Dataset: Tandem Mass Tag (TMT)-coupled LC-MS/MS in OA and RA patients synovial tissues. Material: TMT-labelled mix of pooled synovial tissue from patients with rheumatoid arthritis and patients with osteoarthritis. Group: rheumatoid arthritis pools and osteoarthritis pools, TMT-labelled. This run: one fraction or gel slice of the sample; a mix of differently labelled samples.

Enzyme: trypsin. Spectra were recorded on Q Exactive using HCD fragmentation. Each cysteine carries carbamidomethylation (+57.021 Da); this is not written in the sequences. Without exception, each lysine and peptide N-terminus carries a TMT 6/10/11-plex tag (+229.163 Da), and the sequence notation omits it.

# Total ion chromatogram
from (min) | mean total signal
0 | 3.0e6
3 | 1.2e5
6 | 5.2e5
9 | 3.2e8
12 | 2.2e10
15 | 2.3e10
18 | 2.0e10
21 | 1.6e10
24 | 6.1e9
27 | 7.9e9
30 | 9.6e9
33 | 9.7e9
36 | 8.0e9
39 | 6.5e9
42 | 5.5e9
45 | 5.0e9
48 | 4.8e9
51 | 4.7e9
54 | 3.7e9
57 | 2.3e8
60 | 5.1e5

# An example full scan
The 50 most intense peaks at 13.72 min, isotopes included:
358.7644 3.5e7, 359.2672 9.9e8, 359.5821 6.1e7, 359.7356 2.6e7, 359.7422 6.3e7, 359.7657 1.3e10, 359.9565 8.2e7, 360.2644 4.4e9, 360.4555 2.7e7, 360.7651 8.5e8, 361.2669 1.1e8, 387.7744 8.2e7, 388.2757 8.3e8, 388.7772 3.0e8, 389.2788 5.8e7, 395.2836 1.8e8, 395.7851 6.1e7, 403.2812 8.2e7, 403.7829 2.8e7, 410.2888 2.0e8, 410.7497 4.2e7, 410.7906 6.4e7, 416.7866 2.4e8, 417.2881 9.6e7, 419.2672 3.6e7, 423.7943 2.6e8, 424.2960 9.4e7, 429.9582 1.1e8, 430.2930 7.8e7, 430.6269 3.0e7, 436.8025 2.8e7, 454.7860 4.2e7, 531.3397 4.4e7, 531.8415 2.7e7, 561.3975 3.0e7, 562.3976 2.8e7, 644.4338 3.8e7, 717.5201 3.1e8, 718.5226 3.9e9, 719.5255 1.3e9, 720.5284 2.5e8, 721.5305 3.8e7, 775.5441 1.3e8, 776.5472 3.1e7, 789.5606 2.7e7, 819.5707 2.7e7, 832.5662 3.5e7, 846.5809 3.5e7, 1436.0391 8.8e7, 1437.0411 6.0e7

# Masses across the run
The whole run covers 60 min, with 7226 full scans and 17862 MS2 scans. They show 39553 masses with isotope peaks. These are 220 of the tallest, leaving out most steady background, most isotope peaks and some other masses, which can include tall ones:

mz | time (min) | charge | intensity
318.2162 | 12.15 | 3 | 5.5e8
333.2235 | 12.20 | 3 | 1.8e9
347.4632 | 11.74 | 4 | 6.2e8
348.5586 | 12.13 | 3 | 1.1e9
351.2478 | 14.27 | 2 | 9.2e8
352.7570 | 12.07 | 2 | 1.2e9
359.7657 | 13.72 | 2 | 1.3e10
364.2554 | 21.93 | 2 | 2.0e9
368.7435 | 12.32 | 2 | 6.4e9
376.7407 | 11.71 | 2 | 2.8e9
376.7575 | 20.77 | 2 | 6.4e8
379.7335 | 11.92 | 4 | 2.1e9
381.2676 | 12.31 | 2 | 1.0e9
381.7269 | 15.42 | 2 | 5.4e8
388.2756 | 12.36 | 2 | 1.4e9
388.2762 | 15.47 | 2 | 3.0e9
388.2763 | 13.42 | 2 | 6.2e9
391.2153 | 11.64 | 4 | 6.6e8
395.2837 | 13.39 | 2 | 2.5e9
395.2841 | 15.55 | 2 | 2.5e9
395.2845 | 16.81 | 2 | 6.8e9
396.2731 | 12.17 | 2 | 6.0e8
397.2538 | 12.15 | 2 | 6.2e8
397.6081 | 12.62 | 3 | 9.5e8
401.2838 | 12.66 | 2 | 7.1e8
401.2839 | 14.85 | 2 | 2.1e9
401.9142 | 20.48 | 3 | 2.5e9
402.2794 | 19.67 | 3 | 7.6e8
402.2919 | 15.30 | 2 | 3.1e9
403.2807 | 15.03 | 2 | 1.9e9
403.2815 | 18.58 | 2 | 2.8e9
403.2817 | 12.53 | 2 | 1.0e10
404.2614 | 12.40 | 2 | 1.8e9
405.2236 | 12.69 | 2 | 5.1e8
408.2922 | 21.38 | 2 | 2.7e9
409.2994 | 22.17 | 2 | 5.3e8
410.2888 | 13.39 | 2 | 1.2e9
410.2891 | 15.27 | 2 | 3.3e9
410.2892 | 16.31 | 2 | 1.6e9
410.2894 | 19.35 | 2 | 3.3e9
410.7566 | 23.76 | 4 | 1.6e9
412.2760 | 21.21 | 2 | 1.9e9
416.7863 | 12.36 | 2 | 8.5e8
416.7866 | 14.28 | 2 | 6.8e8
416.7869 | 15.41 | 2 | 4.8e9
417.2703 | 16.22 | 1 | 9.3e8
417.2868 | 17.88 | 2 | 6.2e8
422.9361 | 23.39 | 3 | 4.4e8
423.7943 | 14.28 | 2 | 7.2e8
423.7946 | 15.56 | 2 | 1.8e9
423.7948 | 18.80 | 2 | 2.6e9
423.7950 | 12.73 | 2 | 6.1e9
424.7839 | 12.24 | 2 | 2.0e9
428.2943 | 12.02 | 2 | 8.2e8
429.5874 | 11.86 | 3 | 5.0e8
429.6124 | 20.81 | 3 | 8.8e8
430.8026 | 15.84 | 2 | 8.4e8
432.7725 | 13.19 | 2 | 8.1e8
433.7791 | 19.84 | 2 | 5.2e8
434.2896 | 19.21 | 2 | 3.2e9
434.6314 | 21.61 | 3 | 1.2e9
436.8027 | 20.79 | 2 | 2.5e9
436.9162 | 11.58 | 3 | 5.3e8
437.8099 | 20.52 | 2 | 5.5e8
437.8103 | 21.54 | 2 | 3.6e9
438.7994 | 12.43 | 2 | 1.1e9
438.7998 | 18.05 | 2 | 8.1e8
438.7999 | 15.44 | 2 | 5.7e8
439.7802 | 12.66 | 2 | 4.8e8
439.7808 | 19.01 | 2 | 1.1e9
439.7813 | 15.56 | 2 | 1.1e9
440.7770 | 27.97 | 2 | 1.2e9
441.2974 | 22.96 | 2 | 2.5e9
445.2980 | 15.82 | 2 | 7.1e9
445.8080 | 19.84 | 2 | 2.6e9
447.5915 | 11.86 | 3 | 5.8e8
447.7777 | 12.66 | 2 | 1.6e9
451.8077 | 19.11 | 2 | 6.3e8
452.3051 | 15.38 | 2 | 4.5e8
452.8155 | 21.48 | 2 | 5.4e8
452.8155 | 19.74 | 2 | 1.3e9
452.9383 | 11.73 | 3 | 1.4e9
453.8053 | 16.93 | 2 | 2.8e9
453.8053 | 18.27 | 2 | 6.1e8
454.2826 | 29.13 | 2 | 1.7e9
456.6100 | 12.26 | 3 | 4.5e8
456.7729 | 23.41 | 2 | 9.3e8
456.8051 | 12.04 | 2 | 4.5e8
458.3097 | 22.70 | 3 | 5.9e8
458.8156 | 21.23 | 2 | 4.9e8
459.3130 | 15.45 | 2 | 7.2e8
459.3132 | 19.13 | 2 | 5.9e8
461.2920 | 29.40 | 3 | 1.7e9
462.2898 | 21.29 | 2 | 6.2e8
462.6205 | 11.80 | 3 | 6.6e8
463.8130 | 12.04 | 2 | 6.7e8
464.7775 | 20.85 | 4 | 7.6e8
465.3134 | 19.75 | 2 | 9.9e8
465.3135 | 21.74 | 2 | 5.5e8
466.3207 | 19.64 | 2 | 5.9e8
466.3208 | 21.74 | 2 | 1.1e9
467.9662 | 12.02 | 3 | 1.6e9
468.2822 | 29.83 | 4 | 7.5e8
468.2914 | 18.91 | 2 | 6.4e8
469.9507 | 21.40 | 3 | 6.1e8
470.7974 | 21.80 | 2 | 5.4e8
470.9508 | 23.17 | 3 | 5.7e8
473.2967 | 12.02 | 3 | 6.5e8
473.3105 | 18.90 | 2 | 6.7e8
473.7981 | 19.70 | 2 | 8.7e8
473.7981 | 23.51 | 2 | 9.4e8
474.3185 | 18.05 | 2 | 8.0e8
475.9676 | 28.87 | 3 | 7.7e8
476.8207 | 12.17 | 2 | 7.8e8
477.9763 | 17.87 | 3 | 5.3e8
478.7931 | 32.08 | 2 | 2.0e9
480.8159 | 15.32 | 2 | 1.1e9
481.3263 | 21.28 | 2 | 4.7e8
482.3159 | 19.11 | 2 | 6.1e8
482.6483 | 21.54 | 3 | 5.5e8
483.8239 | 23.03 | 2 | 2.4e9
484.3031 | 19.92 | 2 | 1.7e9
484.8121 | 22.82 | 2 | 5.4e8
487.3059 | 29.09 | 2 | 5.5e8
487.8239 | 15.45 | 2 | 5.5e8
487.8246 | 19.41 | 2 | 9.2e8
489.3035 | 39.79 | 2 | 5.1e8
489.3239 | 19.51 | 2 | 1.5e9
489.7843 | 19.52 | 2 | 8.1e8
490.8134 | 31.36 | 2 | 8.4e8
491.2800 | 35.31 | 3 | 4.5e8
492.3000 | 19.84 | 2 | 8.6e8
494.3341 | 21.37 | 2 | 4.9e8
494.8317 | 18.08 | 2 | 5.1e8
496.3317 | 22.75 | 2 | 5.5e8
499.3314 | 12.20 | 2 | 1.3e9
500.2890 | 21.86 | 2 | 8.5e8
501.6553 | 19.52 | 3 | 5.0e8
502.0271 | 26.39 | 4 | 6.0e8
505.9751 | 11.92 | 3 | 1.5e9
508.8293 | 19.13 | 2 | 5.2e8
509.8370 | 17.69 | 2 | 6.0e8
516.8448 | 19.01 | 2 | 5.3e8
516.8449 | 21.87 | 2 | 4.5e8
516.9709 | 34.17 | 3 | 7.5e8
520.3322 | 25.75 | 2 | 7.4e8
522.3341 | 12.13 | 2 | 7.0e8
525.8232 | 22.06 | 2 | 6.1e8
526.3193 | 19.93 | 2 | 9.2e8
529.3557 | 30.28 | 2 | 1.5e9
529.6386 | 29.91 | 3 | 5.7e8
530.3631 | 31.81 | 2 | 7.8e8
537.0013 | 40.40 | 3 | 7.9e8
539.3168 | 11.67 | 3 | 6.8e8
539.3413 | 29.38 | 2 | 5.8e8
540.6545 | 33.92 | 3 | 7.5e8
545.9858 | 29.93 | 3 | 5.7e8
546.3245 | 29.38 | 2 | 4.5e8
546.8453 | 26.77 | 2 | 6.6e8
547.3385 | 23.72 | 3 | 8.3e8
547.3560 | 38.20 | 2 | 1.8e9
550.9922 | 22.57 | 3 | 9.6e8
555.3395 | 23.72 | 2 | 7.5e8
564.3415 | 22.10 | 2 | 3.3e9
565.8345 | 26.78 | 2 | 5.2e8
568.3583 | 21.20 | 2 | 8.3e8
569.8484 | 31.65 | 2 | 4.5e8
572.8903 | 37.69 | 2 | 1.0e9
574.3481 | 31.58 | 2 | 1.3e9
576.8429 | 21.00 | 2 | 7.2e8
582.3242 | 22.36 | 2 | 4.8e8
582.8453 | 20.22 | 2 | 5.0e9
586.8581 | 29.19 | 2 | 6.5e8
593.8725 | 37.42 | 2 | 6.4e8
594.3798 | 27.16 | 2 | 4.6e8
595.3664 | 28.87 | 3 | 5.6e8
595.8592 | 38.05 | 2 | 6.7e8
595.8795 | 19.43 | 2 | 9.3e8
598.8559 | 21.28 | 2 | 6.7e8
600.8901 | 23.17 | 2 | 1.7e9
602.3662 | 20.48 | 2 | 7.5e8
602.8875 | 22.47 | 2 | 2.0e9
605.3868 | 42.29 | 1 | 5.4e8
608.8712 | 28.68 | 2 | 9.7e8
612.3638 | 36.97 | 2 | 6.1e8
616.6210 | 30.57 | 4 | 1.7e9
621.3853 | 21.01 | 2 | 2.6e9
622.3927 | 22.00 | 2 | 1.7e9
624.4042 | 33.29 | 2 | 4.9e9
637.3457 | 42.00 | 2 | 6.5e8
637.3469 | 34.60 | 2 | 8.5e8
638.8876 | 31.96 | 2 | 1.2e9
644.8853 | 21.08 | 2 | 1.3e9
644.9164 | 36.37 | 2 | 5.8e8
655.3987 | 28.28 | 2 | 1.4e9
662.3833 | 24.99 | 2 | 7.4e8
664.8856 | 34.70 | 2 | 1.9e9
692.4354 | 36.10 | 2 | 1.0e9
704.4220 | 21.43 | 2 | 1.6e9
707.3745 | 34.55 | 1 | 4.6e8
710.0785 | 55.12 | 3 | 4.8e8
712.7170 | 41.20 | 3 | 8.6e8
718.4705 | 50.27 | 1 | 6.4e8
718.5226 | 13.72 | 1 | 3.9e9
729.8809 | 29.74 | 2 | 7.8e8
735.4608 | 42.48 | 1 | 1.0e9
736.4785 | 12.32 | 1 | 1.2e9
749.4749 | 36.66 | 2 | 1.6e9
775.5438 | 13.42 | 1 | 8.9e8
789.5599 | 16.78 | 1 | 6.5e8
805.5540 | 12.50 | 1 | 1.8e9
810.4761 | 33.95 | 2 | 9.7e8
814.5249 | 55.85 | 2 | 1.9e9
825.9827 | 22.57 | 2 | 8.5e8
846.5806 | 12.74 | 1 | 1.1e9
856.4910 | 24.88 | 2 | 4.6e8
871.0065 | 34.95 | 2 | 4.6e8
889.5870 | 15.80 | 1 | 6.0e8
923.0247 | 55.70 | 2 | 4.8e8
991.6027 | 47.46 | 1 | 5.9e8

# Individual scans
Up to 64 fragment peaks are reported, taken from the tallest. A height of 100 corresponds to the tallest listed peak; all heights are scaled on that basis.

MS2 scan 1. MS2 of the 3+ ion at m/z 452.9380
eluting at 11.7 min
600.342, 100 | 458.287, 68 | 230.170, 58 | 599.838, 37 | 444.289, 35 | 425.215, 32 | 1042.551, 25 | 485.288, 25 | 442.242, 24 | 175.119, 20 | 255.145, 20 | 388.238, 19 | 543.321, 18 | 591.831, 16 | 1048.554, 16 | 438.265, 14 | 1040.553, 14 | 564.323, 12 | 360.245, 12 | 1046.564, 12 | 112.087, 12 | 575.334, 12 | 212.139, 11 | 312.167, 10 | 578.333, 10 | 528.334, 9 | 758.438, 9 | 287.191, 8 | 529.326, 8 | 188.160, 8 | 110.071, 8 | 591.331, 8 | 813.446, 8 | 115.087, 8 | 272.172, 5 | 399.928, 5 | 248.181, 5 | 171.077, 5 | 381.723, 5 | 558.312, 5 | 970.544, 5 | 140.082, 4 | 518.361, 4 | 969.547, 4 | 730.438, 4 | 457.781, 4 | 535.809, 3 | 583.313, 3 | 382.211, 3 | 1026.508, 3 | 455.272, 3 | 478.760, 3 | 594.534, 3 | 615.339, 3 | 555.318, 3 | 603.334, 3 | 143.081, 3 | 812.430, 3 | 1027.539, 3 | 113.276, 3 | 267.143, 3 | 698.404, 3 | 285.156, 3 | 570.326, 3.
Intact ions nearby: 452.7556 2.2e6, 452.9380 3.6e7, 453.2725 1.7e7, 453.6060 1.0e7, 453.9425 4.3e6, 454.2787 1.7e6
Peak annotations:
175.12: y1+
272.17: y2+
535.81: y8++
287.19: b1+
388.24: b2+
485.29: b3+
543.32: b7++
255.15: y2-NH3+
312.17: y3-NH3+
360.25: a2+
112.09: imm R-NH3
230.17: whole tag
Best candidate: GTPGEKGPR (prob. 95%)
From: Collagen alpha-1(XVI) chain (COL16A1, Q07092)

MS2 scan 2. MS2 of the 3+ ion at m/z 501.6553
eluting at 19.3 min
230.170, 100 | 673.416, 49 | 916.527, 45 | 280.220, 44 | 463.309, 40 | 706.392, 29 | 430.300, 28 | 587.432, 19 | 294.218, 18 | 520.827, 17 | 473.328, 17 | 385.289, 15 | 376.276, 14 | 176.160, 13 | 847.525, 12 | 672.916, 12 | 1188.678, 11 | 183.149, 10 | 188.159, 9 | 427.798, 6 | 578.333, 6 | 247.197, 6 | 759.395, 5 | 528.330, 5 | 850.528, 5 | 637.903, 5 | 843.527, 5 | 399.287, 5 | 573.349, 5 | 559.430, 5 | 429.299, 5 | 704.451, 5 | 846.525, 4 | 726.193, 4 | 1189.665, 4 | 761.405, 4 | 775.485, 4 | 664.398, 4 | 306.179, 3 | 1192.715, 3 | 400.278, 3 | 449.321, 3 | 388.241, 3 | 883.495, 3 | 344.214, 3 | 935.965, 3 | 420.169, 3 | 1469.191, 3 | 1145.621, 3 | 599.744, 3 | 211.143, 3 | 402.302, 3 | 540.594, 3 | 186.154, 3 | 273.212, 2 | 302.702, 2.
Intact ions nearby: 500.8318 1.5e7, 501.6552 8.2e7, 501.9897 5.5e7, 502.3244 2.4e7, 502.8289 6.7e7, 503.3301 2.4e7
Peak annotations:
376.28: y1+
463.31: y2+
578.33: y3+
706.39: y5+
916.53: y7+
587.43: b1+
294.22: b1++
399.29: b3++
427.80: b4++
520.83: b6++
559.43: a1+
230.17: whole tag
Best candidate: KPIGADSK (prob. 99%)
From: Isoform 1 of Four and a half LIM domains protein 1 (FHL1, Q13642-1) (or a close relative)

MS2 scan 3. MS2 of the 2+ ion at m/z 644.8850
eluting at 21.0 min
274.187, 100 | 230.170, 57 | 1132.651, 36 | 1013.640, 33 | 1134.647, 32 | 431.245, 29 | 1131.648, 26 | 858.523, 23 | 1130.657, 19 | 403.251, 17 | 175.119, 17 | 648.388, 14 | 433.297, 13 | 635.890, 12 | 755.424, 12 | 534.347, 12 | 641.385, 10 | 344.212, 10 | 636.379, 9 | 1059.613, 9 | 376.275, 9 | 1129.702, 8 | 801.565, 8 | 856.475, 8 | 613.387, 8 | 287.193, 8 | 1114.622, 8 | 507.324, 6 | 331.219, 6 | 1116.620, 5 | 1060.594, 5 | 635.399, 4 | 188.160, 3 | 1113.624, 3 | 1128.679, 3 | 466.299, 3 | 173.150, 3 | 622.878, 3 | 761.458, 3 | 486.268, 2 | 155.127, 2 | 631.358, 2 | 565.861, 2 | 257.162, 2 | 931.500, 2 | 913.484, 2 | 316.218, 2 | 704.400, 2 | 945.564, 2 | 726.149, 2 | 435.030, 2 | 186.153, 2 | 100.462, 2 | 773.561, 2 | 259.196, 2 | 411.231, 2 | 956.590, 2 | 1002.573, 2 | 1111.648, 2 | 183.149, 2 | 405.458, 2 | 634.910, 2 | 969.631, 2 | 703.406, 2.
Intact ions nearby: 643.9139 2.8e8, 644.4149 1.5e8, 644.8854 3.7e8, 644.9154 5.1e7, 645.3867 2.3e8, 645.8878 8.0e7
Peak annotations:
376.28: y1+
433.30: y2+
534.35: y3+
648.39: y4+
761.46: y5+
858.52: y6+
945.56: y7+
1002.57: y8+
287.19: b1+
344.21: b2+
431.25: b3+
641.39: b5+
755.42: b6+
856.48: b7+
913.48: b8+
631.36: y4-NH3+
259.20: a1+
316.22: a2+
403.25: a3+
613.39: a5+
635.89: p-H2O++
636.38: p-NH3++
230.17: whole tag
Best candidate: GGSPLNTGK (prob. 99%)
From: Collagen alpha-3(VI) chain (COL6A3, P12111)

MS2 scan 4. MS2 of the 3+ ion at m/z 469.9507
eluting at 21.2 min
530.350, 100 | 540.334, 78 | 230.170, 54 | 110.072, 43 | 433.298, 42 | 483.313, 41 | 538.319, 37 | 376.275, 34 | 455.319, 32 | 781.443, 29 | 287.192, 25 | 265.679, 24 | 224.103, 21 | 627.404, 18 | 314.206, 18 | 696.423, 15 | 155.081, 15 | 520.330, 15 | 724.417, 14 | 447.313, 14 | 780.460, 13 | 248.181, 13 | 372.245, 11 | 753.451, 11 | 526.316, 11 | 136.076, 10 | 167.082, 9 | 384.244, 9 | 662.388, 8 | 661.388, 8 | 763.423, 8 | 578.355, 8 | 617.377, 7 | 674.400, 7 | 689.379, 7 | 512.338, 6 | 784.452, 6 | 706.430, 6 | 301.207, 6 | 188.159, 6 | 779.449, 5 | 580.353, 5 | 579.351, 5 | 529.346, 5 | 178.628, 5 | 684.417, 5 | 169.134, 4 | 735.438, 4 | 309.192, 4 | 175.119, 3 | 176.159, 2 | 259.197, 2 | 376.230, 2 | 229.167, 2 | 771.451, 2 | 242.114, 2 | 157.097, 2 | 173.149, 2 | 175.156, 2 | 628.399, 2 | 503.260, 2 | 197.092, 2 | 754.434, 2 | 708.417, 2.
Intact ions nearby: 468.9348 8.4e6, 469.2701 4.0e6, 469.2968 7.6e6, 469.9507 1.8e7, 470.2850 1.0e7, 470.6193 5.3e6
Peak annotations:
376.28: y1+
433.30: y2+
530.35: y3+
265.68: y3++
627.40: y4+
314.21: y4++
684.42: y5+
771.45: y6+
287.19: b1+
384.24: b2+
483.31: b3+
540.33: b4+
724.42: b6+
781.44: b7+
512.34: y3-H2O+
753.45: y6-H2O+
754.43: y6-NH3+
763.42: b7-H2O+
259.20: a1+
455.32: a3+
696.42: a6+
155.08: internal-GP
157.10: internal-VG
224.10: internal-GPS-H2O
242.11: internal-GPS
230.17: whole tag
Best candidate: GPVGPSGPPGK (prob. 99%)
From: Collagen alpha-1(III) chain (COL3A1, P02461)

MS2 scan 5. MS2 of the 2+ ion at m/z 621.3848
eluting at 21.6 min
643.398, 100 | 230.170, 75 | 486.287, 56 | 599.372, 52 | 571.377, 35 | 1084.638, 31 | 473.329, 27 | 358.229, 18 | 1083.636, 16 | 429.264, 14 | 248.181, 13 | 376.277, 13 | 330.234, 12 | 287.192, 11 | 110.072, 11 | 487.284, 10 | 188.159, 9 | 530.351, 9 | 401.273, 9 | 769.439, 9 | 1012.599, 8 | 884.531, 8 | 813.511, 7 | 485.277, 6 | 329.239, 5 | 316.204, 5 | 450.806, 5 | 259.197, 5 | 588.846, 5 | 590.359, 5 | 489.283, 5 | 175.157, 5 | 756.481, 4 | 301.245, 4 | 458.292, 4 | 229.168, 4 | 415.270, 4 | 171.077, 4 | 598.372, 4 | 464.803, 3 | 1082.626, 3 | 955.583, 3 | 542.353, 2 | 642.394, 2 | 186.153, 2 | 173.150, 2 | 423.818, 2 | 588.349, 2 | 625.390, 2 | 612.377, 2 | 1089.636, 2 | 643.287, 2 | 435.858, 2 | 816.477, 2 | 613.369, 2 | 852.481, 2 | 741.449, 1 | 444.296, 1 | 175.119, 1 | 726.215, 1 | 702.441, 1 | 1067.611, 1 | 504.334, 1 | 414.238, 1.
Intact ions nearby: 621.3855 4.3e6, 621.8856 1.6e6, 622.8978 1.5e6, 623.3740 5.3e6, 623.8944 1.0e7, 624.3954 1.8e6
Peak annotations:
376.28: y1+
473.33: y2+
530.35: y3+
643.40: y4+
756.48: y5+
813.51: y6+
884.53: y7+
955.58: y8+
287.19: b1+
358.23: b2+
429.26: b3+
486.29: b4+
599.37: b5+
769.44: b7+
625.39: y4-H2O+
259.20: a1+
330.23: a2+
401.27: a3+
458.29: a4+
571.38: a5+
741.45: a7+
612.38: p-H2O++
171.08: internal-P[+15.9949]G
230.17: whole tag
Best candidate: GAAGLP[+15.9949]GPK (prob. 90%)
From: Collagen alpha-1(I) chain (COL1A1, P02452)

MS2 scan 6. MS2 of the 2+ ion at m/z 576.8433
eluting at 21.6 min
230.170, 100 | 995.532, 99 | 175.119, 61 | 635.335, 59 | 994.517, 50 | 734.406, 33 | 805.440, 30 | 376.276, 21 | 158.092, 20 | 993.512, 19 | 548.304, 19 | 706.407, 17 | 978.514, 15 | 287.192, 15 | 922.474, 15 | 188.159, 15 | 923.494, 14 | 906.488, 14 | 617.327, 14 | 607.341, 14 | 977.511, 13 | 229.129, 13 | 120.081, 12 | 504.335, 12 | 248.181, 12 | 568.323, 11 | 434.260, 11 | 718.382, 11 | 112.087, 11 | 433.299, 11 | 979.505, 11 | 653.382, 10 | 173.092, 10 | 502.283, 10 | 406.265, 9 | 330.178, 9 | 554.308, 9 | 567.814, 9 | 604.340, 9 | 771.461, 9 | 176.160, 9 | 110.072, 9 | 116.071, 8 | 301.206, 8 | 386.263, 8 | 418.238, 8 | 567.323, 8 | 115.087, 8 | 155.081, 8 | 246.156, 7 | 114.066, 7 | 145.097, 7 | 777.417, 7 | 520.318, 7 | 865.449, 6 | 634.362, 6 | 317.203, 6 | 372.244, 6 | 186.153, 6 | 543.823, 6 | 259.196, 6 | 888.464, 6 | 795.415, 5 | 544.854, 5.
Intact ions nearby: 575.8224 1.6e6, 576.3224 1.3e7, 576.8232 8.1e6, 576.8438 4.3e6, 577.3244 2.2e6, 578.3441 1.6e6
Peak annotations:
376.28: y1+
433.30: y2+
634.36: y4+
301.21: b1+
372.24: b2+
777.42: b6+
568.32: p-NH3++
120.08: imm F
230.17: whole tag
Best candidate: AAFNSGK (prob. 90%)
From: Glyceraldehyde-3-phosphate dehydrogenase (GAPDH, P04406)
Probable second peptide in the scan: GFNSVATAR/2 at m/z 576.32, with y1+ 175.12, y2+ 246.16, y4+ 418.24, b2+ 434.26, b3+ 548.30, y6+ 604.34, b4+ 635.34, y7+ 718.38, b5+ 734.41, b6+ 805.44, y8+ 865.45, b7+ 906.49

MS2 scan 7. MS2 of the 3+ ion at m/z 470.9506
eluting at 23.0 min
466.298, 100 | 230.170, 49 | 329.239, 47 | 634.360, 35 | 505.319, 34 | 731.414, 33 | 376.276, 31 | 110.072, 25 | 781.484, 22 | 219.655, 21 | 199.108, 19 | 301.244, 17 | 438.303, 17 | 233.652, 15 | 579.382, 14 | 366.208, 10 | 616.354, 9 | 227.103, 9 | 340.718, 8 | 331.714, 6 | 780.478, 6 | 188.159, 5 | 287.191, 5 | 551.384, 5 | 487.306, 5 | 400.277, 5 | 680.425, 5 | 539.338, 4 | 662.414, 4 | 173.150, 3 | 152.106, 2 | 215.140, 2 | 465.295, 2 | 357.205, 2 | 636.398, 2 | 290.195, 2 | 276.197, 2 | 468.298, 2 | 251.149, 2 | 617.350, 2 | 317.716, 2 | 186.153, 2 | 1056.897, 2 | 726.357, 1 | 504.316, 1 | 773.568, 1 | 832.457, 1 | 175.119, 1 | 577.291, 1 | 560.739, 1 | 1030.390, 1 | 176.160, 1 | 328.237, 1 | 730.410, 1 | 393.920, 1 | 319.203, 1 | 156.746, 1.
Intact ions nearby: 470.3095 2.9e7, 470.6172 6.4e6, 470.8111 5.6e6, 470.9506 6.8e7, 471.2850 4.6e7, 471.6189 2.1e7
Peak annotations:
376.28: y1+
505.32: y2+
634.36: y3+
731.41: y4+
366.21: y4++
832.46: y5+
329.24: b1+
466.30: b2+
233.65: b2++
579.38: b3+
290.20: b3++
680.43: b4+
340.72: b4++
487.31: y2-H2O+
616.35: y3-H2O+
357.21: y4-H2O++
662.41: b4-H2O+
331.71: b4-H2O++
301.24: a1+
438.30: a2+
551.38: a3+
199.11: internal-TP
215.14: internal-LT
227.10: internal-PE
251.15: internal-HL
110.07: imm H
230.17: whole tag
Best candidate: VHLTPEEK (prob. 99%)
From: Hemoglobin subunit beta (HBB, P68871) (or a close relative)

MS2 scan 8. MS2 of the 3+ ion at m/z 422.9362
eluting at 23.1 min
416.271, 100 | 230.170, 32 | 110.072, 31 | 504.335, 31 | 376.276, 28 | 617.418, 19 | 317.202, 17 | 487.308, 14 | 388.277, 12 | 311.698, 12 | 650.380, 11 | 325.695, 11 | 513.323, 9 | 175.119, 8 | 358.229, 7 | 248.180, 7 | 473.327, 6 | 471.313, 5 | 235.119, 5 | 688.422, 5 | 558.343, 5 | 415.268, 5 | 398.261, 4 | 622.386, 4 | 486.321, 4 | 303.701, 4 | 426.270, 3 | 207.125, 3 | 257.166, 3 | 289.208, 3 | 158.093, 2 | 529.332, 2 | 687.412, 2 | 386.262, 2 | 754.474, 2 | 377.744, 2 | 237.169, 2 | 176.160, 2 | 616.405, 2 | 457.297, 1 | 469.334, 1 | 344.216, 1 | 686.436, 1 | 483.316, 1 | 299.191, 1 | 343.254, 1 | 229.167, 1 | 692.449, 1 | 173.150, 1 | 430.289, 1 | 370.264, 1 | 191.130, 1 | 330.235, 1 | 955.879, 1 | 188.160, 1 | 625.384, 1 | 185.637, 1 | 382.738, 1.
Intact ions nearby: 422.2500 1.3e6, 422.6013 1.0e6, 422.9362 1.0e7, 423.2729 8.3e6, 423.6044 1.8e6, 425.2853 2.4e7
Peak annotations:
376.28: y1+
504.34: y2+
617.42: y3+
754.47: y4+
377.74: y4++
426.27: y5++
317.20: b1+
416.27: b2+
513.32: b3+
650.38: b4+
325.70: b4++
486.32: y2-H2O+
487.31: y2-NH3+
398.26: b2-H2O+
289.21: a1+
388.28: a2+
622.39: a4+
207.13: internal-PH-CO
235.12: internal-PH
110.07: imm H
230.17: whole tag
Best candidate: SVPHLQK (prob. 99%)
From: Annexin A2 (ANXA2, P07355) (or a close relative)

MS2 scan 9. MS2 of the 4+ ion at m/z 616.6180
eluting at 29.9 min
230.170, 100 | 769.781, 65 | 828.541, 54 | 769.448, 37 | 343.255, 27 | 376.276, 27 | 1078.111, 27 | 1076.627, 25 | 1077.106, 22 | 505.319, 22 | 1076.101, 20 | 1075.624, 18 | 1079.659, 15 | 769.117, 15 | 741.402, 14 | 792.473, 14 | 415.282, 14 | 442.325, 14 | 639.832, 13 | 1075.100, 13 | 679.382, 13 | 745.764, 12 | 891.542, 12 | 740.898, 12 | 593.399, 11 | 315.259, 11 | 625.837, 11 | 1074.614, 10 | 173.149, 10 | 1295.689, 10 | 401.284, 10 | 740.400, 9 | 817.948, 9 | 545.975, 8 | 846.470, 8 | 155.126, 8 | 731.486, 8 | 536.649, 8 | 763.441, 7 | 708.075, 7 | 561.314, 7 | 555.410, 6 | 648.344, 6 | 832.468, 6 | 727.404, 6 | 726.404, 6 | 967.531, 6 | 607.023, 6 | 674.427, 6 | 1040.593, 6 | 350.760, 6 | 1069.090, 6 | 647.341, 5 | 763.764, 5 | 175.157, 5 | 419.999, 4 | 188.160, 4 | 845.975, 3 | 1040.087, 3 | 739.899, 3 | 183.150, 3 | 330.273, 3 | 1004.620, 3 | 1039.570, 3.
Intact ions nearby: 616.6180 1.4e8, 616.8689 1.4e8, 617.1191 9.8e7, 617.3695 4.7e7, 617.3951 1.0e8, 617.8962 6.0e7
Peak annotations:
376.28: y1+
505.32: y2+
731.49: y4+
828.54: y5+
593.40: y6++
817.95: y9++
343.26: b1+
350.76: b2++
415.28: b3++
639.83: b6++
545.98: b7+++
315.26: a1+
647.34: internal-KEC
230.17: whole tag
Best candidate: LKECCEKPLLEK (prob. 99%)
From: Albumin (ALB, P02768)

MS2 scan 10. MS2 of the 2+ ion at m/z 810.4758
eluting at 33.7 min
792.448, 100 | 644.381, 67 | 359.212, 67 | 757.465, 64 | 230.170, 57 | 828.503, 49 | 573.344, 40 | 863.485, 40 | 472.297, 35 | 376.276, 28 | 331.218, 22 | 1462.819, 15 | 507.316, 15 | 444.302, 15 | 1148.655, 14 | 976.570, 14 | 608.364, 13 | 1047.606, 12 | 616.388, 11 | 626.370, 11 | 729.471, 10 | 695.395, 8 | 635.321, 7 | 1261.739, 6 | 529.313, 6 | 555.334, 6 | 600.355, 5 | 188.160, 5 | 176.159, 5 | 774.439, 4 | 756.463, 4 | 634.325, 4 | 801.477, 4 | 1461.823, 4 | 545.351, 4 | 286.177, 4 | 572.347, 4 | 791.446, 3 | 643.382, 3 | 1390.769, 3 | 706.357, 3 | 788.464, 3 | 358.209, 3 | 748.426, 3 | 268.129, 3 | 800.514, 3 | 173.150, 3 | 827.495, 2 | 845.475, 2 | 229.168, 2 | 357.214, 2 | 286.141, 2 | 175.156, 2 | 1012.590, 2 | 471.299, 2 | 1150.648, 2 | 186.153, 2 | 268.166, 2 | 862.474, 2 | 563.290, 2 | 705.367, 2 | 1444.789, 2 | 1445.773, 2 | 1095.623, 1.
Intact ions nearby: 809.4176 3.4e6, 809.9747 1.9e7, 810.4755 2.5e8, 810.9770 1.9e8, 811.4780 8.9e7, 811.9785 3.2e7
Peak annotations:
376.28: y1+
507.32: y2+
608.36: y3+
695.40: y4+
792.45: y5+
863.49: y6+
976.57: y7+
1047.61: y8+
1148.66: y9+
1261.74: y10+
359.21: b1+
472.30: b2+
573.34: b3+
644.38: b4+
757.47: b5+
828.50: b6+
1012.59: b8+
774.44: y5-H2O+
845.48: y6-H2O+
555.33: b3-H2O+
626.37: b4-H2O+
1095.62: b9-H2O+
331.22: a1+
444.30: a2+
545.35: a3+
616.39: a4+
729.47: a5+
801.48: p-H2O++
268.13: internal-PST-H2O
268.17: internal-ITA-H2O
286.14: internal-PST
286.18: internal-ITA
357.21: internal-TALA
230.17: whole tag
Best candidate: EITALAPSTMK (prob. 99%)
From: Actin, cytoplasmic 2 (ACTG1, P63261) (or a close relative)

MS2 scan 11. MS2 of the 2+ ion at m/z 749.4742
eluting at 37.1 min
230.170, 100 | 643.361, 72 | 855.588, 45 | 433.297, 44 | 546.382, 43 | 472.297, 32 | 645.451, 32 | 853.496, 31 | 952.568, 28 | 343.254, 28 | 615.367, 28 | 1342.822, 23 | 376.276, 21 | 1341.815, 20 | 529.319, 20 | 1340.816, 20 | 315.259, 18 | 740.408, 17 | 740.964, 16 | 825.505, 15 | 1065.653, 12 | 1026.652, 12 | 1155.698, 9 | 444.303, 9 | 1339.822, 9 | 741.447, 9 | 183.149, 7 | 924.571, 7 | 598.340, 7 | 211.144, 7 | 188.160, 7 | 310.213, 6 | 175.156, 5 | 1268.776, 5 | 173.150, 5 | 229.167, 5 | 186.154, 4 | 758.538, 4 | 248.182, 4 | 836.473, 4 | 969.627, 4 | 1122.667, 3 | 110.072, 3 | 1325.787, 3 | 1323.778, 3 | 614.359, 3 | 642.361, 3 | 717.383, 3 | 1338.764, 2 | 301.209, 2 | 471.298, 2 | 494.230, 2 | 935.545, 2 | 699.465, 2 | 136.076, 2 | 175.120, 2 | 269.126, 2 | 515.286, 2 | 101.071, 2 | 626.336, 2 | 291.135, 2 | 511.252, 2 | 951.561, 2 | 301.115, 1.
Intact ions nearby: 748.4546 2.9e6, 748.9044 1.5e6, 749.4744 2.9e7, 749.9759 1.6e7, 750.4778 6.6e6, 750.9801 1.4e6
Peak annotations:
376.28: y1+
433.30: y2+
546.38: y3+
645.45: y4+
758.54: y5+
855.59: y6+
969.63: y7+
1026.65: y8+
1155.70: y9+
343.25: b1+
472.30: b2+
529.32: b3+
643.36: b4+
740.41: b5+
853.50: b6+
952.57: b7+
1065.65: b8+
1122.67: b9+
626.34: b4-NH3+
836.47: b6-NH3+
935.55: b7-NH3+
315.26: a1+
444.30: a2+
615.37: a4+
825.51: a6+
924.57: a7+
740.96: p-NH3++
183.15: internal-PI-CO
211.14: internal-PI
269.13: internal-GNP
301.12: internal-EGN
310.21: internal-PIV
230.17: whole tag
Best candidate: LEGNPIVLGK (prob. 99%)
From: Mimecan (OGN, P20774)

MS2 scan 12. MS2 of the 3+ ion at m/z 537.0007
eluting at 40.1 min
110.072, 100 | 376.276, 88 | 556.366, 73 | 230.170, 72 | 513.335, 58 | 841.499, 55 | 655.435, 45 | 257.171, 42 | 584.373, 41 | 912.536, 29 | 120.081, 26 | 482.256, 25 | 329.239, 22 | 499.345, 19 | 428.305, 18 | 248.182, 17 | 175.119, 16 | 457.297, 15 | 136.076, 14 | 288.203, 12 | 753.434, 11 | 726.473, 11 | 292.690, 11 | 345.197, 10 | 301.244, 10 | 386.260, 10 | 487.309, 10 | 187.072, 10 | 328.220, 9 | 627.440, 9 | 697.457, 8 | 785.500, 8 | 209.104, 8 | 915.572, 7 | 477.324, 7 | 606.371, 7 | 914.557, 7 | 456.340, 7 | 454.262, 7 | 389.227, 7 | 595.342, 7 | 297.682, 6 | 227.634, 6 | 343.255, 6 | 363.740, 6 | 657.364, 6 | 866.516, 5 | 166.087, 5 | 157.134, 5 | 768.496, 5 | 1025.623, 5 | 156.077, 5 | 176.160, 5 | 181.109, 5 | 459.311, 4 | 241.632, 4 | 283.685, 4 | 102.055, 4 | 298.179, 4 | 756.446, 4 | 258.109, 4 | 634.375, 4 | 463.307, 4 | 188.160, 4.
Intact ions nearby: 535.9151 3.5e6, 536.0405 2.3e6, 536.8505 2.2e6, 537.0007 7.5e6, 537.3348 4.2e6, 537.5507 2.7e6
Peak annotations:
376.28: y1+
513.34: y2+
257.17: y2++
584.37: y3+
292.69: y3++
697.46: y4+
912.54: b8+
1025.62: b9+
181.11: internal-AH-CO
209.10: internal-AH
298.18: internal-SLP
110.07: imm H
230.17: whole tag
Best candidate: ALGSLPSGLAHK (prob. 90%)
From: Zinc finger protein 648 (ZNF648, Q5T619)

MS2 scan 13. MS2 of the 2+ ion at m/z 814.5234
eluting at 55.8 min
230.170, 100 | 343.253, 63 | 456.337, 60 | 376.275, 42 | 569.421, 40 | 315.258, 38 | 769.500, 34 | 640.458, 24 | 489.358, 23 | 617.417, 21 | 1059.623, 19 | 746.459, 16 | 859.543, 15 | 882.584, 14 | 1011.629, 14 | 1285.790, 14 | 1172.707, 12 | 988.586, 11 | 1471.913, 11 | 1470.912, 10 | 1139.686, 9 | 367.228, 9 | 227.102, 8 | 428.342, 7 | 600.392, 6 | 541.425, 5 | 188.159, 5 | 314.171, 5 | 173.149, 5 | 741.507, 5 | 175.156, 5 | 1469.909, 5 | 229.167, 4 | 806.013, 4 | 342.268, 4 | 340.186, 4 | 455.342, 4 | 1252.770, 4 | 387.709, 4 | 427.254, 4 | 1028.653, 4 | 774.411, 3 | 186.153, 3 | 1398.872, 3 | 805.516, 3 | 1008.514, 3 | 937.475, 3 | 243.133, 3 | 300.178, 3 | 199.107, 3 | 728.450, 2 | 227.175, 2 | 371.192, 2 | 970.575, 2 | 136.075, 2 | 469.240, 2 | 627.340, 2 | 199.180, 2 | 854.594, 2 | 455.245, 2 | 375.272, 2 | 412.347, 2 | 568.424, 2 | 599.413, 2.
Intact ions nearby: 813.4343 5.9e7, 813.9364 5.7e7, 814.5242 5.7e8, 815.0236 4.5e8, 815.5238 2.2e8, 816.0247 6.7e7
Peak annotations:
376.28: y1+
489.36: y2+
617.42: y3+
746.46: y4+
859.54: y5+
988.59: y6+
1059.62: y7+
1172.71: y8+
1285.79: y9+
343.25: b1+
456.34: b2+
569.42: b3+
640.46: b4+
769.50: b5+
882.58: b6+
1011.63: b7+
1139.69: b8+
1252.77: b9+
600.39: y3-NH3+
728.45: y4-H2O+
970.58: y6-H2O+
315.26: a1+
428.34: a2+
541.43: a3+
741.51: a5+
854.59: a6+
805.52: p-H2O++
806.01: p-NH3++
199.18: internal-LL-CO
227.18: internal-LL
243.13: internal-EL
314.17: internal-LAE
371.19: internal-LEQ
427.25: internal-LLAE
230.17: whole tag
Best candidate: ILLAELEQLK (prob. 99%)
From: Vimentin (VIM, P08670)

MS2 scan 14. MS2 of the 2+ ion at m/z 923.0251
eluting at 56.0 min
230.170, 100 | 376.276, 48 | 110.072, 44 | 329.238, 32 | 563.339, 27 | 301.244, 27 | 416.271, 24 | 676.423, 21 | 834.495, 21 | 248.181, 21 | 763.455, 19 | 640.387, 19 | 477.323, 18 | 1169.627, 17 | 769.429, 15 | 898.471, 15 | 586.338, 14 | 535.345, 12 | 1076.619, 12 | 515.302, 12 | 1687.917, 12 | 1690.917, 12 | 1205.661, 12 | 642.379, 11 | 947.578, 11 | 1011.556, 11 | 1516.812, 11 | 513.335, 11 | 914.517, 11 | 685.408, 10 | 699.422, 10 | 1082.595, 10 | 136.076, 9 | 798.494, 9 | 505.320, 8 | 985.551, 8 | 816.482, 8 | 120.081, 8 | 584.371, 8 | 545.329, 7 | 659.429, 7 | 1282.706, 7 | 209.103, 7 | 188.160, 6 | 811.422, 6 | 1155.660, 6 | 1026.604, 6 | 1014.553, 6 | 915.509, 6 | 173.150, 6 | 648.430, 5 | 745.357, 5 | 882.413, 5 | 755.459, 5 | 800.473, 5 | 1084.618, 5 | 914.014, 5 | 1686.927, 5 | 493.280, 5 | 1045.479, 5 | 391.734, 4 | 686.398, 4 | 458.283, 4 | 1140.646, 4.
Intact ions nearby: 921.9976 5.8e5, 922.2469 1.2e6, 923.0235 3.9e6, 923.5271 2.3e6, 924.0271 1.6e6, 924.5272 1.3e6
Peak annotations:
376.28: y1+
477.32: y2+
640.39: y3+
769.43: y4+
898.47: y5+
1011.56: y6+
1082.60: y7+
1169.63: y8+
1282.71: y9+
1516.81: y11+
329.24: b1+
416.27: b2+
563.34: b3+
676.42: b4+
763.46: b5+
834.50: b6+
947.58: b7+
1076.62: b8+
1205.66: b9+
545.33: b3-H2O+
816.48: b6-H2O+
301.24: a1+
535.35: a3+
648.43: a4+
914.01: p-H2O++
914.52: p-NH3++
120.08: imm F
136.08: imm Y
230.17: whole tag
Best candidate: VSFLSALEEYTK (prob. 99%)
From: Apolipoprotein A-I (APOA1, P02647)

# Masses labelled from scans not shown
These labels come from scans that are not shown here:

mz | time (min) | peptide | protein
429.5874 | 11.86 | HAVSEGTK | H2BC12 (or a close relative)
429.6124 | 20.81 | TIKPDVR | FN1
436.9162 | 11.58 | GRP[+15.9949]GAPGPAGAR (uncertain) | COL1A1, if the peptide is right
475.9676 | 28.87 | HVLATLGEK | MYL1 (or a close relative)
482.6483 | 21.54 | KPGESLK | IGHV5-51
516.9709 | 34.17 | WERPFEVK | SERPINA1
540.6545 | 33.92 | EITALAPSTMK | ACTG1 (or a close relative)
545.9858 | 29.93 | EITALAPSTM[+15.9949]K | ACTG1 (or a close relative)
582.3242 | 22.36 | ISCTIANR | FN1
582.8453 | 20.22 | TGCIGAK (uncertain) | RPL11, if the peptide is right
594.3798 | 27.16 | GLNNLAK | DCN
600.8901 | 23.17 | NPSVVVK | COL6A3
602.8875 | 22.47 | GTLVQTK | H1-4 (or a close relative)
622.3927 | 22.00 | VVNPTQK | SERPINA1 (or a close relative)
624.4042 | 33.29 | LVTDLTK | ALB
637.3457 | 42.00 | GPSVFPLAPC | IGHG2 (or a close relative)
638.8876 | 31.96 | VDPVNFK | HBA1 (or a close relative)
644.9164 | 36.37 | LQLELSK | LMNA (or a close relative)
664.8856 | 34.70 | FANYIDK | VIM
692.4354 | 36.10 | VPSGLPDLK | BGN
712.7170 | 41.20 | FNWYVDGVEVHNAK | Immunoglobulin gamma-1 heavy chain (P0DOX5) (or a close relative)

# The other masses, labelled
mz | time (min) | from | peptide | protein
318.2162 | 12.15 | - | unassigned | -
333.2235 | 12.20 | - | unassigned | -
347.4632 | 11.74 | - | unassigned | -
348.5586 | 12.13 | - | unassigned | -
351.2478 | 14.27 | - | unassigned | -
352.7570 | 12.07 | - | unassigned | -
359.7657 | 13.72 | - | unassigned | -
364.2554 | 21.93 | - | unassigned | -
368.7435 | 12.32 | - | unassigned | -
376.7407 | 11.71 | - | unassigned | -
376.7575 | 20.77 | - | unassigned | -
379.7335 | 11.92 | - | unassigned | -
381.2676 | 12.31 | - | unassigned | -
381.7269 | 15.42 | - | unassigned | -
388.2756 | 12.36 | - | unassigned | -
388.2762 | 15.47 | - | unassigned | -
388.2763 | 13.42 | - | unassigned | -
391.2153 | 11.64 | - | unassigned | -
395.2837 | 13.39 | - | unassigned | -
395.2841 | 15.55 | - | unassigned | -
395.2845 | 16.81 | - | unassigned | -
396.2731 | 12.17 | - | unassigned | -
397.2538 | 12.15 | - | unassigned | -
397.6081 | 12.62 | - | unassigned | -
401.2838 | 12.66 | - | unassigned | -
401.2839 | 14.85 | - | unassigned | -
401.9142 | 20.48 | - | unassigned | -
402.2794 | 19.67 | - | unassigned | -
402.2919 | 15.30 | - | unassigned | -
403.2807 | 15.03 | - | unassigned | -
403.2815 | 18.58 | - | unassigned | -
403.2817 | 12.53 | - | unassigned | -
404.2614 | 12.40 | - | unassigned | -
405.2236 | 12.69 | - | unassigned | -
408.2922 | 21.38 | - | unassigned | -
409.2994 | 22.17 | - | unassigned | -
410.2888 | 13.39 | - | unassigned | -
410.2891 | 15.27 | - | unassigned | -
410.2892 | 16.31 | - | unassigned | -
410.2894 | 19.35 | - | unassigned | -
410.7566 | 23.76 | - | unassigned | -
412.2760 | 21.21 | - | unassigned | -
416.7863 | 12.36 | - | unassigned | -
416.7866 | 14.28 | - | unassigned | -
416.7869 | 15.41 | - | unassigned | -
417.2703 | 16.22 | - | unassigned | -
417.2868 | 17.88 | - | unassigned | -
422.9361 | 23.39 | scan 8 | SVPHLQK | ANXA2 (or a close relative)
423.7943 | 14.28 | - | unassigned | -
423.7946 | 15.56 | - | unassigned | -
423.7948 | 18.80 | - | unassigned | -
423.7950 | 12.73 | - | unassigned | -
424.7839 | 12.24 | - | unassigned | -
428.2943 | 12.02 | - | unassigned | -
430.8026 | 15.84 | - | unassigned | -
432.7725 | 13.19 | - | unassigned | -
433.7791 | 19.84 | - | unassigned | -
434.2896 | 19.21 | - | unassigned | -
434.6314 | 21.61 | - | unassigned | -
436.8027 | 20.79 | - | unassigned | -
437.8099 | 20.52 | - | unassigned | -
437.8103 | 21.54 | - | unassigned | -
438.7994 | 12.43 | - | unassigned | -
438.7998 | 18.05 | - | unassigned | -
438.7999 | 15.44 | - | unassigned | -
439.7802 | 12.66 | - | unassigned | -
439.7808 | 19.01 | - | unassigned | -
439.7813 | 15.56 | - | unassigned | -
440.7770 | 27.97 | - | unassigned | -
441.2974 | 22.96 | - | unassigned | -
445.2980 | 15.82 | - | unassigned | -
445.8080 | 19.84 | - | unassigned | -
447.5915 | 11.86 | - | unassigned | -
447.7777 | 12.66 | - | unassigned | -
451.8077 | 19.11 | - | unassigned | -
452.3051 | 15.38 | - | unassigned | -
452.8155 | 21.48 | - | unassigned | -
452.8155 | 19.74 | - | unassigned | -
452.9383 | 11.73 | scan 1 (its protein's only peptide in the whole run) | GTPGEKGPR | COL16A1 (rests on one peptide)
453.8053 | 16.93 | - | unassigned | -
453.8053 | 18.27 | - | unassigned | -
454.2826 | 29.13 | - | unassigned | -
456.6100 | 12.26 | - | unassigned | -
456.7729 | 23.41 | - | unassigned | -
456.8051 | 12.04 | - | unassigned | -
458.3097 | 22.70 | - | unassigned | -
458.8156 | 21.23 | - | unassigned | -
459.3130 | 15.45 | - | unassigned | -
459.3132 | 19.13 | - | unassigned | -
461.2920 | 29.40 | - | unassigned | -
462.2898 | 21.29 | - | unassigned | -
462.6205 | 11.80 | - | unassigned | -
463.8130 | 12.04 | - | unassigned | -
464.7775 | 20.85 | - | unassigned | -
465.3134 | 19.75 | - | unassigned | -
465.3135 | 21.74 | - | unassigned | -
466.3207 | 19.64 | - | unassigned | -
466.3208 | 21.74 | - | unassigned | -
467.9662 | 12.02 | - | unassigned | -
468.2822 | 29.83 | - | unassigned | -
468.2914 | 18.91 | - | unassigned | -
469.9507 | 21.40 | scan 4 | GPVGPSGPPGK | COL3A1
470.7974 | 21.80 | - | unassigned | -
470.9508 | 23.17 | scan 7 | VHLTPEEK | HBB (or a close relative)
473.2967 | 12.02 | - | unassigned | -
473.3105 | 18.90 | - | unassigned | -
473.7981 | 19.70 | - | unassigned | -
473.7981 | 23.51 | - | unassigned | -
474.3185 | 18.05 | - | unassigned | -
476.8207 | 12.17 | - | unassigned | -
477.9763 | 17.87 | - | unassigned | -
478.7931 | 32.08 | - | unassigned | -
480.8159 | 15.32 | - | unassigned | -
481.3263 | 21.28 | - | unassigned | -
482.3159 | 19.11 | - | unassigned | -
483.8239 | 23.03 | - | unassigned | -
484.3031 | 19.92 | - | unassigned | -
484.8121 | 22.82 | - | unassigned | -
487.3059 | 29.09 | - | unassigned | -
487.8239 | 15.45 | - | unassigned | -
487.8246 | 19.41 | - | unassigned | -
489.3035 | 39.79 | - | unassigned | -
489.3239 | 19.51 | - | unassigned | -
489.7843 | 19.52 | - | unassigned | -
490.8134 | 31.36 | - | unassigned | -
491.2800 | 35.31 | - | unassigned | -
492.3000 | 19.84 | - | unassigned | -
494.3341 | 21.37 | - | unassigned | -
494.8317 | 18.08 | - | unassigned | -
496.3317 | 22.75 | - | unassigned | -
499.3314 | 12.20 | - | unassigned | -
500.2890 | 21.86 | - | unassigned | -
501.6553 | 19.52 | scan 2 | KPIGADSK | FHL1 (or a close relative)
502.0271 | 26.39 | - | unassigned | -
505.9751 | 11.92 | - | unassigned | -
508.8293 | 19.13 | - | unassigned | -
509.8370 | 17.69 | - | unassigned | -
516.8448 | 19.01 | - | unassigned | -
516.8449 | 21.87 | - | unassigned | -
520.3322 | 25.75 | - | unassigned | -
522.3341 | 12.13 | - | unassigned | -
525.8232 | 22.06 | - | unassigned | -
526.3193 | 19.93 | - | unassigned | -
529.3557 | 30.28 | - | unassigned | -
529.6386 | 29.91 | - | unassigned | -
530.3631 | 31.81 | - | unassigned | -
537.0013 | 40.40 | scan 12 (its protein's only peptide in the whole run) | ALGSLPSGLAHK | ZNF648 (rests on one peptide)
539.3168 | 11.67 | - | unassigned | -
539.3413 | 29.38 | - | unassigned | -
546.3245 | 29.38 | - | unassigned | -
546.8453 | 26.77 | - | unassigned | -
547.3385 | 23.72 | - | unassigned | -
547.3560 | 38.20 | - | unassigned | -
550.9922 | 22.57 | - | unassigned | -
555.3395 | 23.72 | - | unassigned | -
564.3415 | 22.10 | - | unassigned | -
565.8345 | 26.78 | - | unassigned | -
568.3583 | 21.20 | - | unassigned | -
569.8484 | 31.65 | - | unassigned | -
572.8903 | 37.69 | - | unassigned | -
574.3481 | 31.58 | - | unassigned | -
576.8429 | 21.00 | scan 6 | AAFNSGK | GAPDH
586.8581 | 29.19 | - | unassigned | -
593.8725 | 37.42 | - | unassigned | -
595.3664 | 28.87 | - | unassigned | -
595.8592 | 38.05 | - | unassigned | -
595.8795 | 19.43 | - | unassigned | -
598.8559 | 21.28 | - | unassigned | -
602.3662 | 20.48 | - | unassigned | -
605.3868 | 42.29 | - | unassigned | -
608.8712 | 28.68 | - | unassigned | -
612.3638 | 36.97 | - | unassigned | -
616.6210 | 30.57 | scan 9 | LKECCEKPLLEK | ALB
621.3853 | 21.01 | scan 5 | GAAGLP[+15.9949]GPK | COL1A1
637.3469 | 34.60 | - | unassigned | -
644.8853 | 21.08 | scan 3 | GGSPLNTGK | COL6A3
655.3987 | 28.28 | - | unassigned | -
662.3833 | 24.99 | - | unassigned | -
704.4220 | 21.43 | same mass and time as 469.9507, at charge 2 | GPVGPSGPPGK | COL3A1
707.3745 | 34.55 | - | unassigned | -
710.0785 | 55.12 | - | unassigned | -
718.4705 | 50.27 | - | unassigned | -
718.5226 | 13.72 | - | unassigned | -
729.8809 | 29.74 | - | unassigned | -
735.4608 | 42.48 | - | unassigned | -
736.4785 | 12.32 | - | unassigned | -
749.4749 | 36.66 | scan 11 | LEGNPIVLGK | OGN
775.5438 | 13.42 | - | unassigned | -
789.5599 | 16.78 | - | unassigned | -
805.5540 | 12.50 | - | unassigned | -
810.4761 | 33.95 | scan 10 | EITALAPSTMK | ACTG1 (or a close relative)
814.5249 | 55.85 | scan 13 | ILLAELEQLK | VIM
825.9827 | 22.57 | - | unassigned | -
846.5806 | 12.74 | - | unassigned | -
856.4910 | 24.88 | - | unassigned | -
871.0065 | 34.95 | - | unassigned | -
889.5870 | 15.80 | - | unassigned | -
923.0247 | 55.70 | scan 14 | VSFLSALEEYTK | APOA1
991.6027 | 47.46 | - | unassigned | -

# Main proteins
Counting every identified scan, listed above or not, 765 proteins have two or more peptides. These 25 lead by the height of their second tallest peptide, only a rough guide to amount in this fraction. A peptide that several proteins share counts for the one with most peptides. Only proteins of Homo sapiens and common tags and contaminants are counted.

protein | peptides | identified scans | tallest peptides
Vimentin (VIM, P08670) | 16 | 34 | 1.9e9 1.9e9 4.0e8
Albumin (ALB, P02768) | 43 | 97 | 4.9e9 1.7e9 1.6e9
Collagen alpha-3(VI) chain (COL6A3, P12111) | 40 | 71 | 1.7e9 1.3e9 3.8e8
Histone H1.4 (H1-4, P10412) (or a close relative) | 2 | 4 | 2.0e9 1.1e9
Alpha-1-antitrypsin (SERPINA1, P01009) | 12 | 34 | 1.7e9 7.5e8 4.4e8
Actin, cytoplasmic 2 (ACTG1, P63261) (or a close relative) | 8 | 28 | 9.7e8 6.6e8 1.6e7
Hemoglobin subunit beta (HBB, P68871) | 8 | 34 | 8.2e8 5.7e8 2.7e8
Collagen alpha-1(I) chain (COL1A1, P02452) | 14 | 31 | 2.6e9 5.3e8 2.2e8
Fibronectin (FN1, P02751) | 28 | 49 | 8.8e8 4.8e8 3.9e8
Collagen alpha-2(I) chain (COL1A2, P08123) | 17 | 27 | 4.3e8 4.3e8 2.8e8
Tubulin beta chain (TUBB, P07437) | 6 | 14 | 4.2e8 4.1e8 2.3e8
Immunoglobulin gamma-1 heavy chain (P0DOX5) | 15 | 47 | 8.6e8 3.9e8 2.7e8
Collagen alpha-1(III) chain (COL3A1, P02461) | 6 | 12 | 6.1e8 3.4e8 4.9e7
Myosin light chain 1/3, skeletal muscle isoform (MYL1, P05976) | 5 | 10 | 7.7e8 3.4e8 2.1e8
Trypsin (P00761, Sus scrofa), a common contaminant | 4 | 7 | 3.5e8 3.3e8 1.3e7
Myosin-1 (MYH1, P12882) | 24 | 44 | 3.7e8 3.2e8 2.4e8
Lumican (LUM, P51884) | 9 | 30 | 1.2e9 2.9e8 1.9e8
Prolargin (PRELP, P51888) | 10 | 13 | 3.1e8 2.8e8 4.8e7
Collagen alpha-1(VI) chain (COL6A1, P12109) | 14 | 25 | 3.1e8 2.7e8 1.8e8
Biglycan (BGN, P21810) | 9 | 15 | 1.0e9 2.6e8 1.1e8
Protein S100-A9 (S100A9, P06702) | 3 | 7 | 4.1e8 2.6e8 2.1e7
Transforming growth factor-beta-induced protein ig-h3 (TGFBI, Q15582) | 9 | 16 | 2.4e8 2.4e8 1.0e8
Protein S100-A8 (S100A8, P05109) | 4 | 6 | 3.0e8 2.4e8 2.2e7
Collagen alpha-1(XIV) chain (COL14A1, Q05707) | 14 | 21 | 3.6e8 2.2e8 1.8e8
Immunoglobulin lambda-1 light chain (P0DOX8) (or a close relative) | 4 | 8 | 5.9e8 2.2e8 7.7e7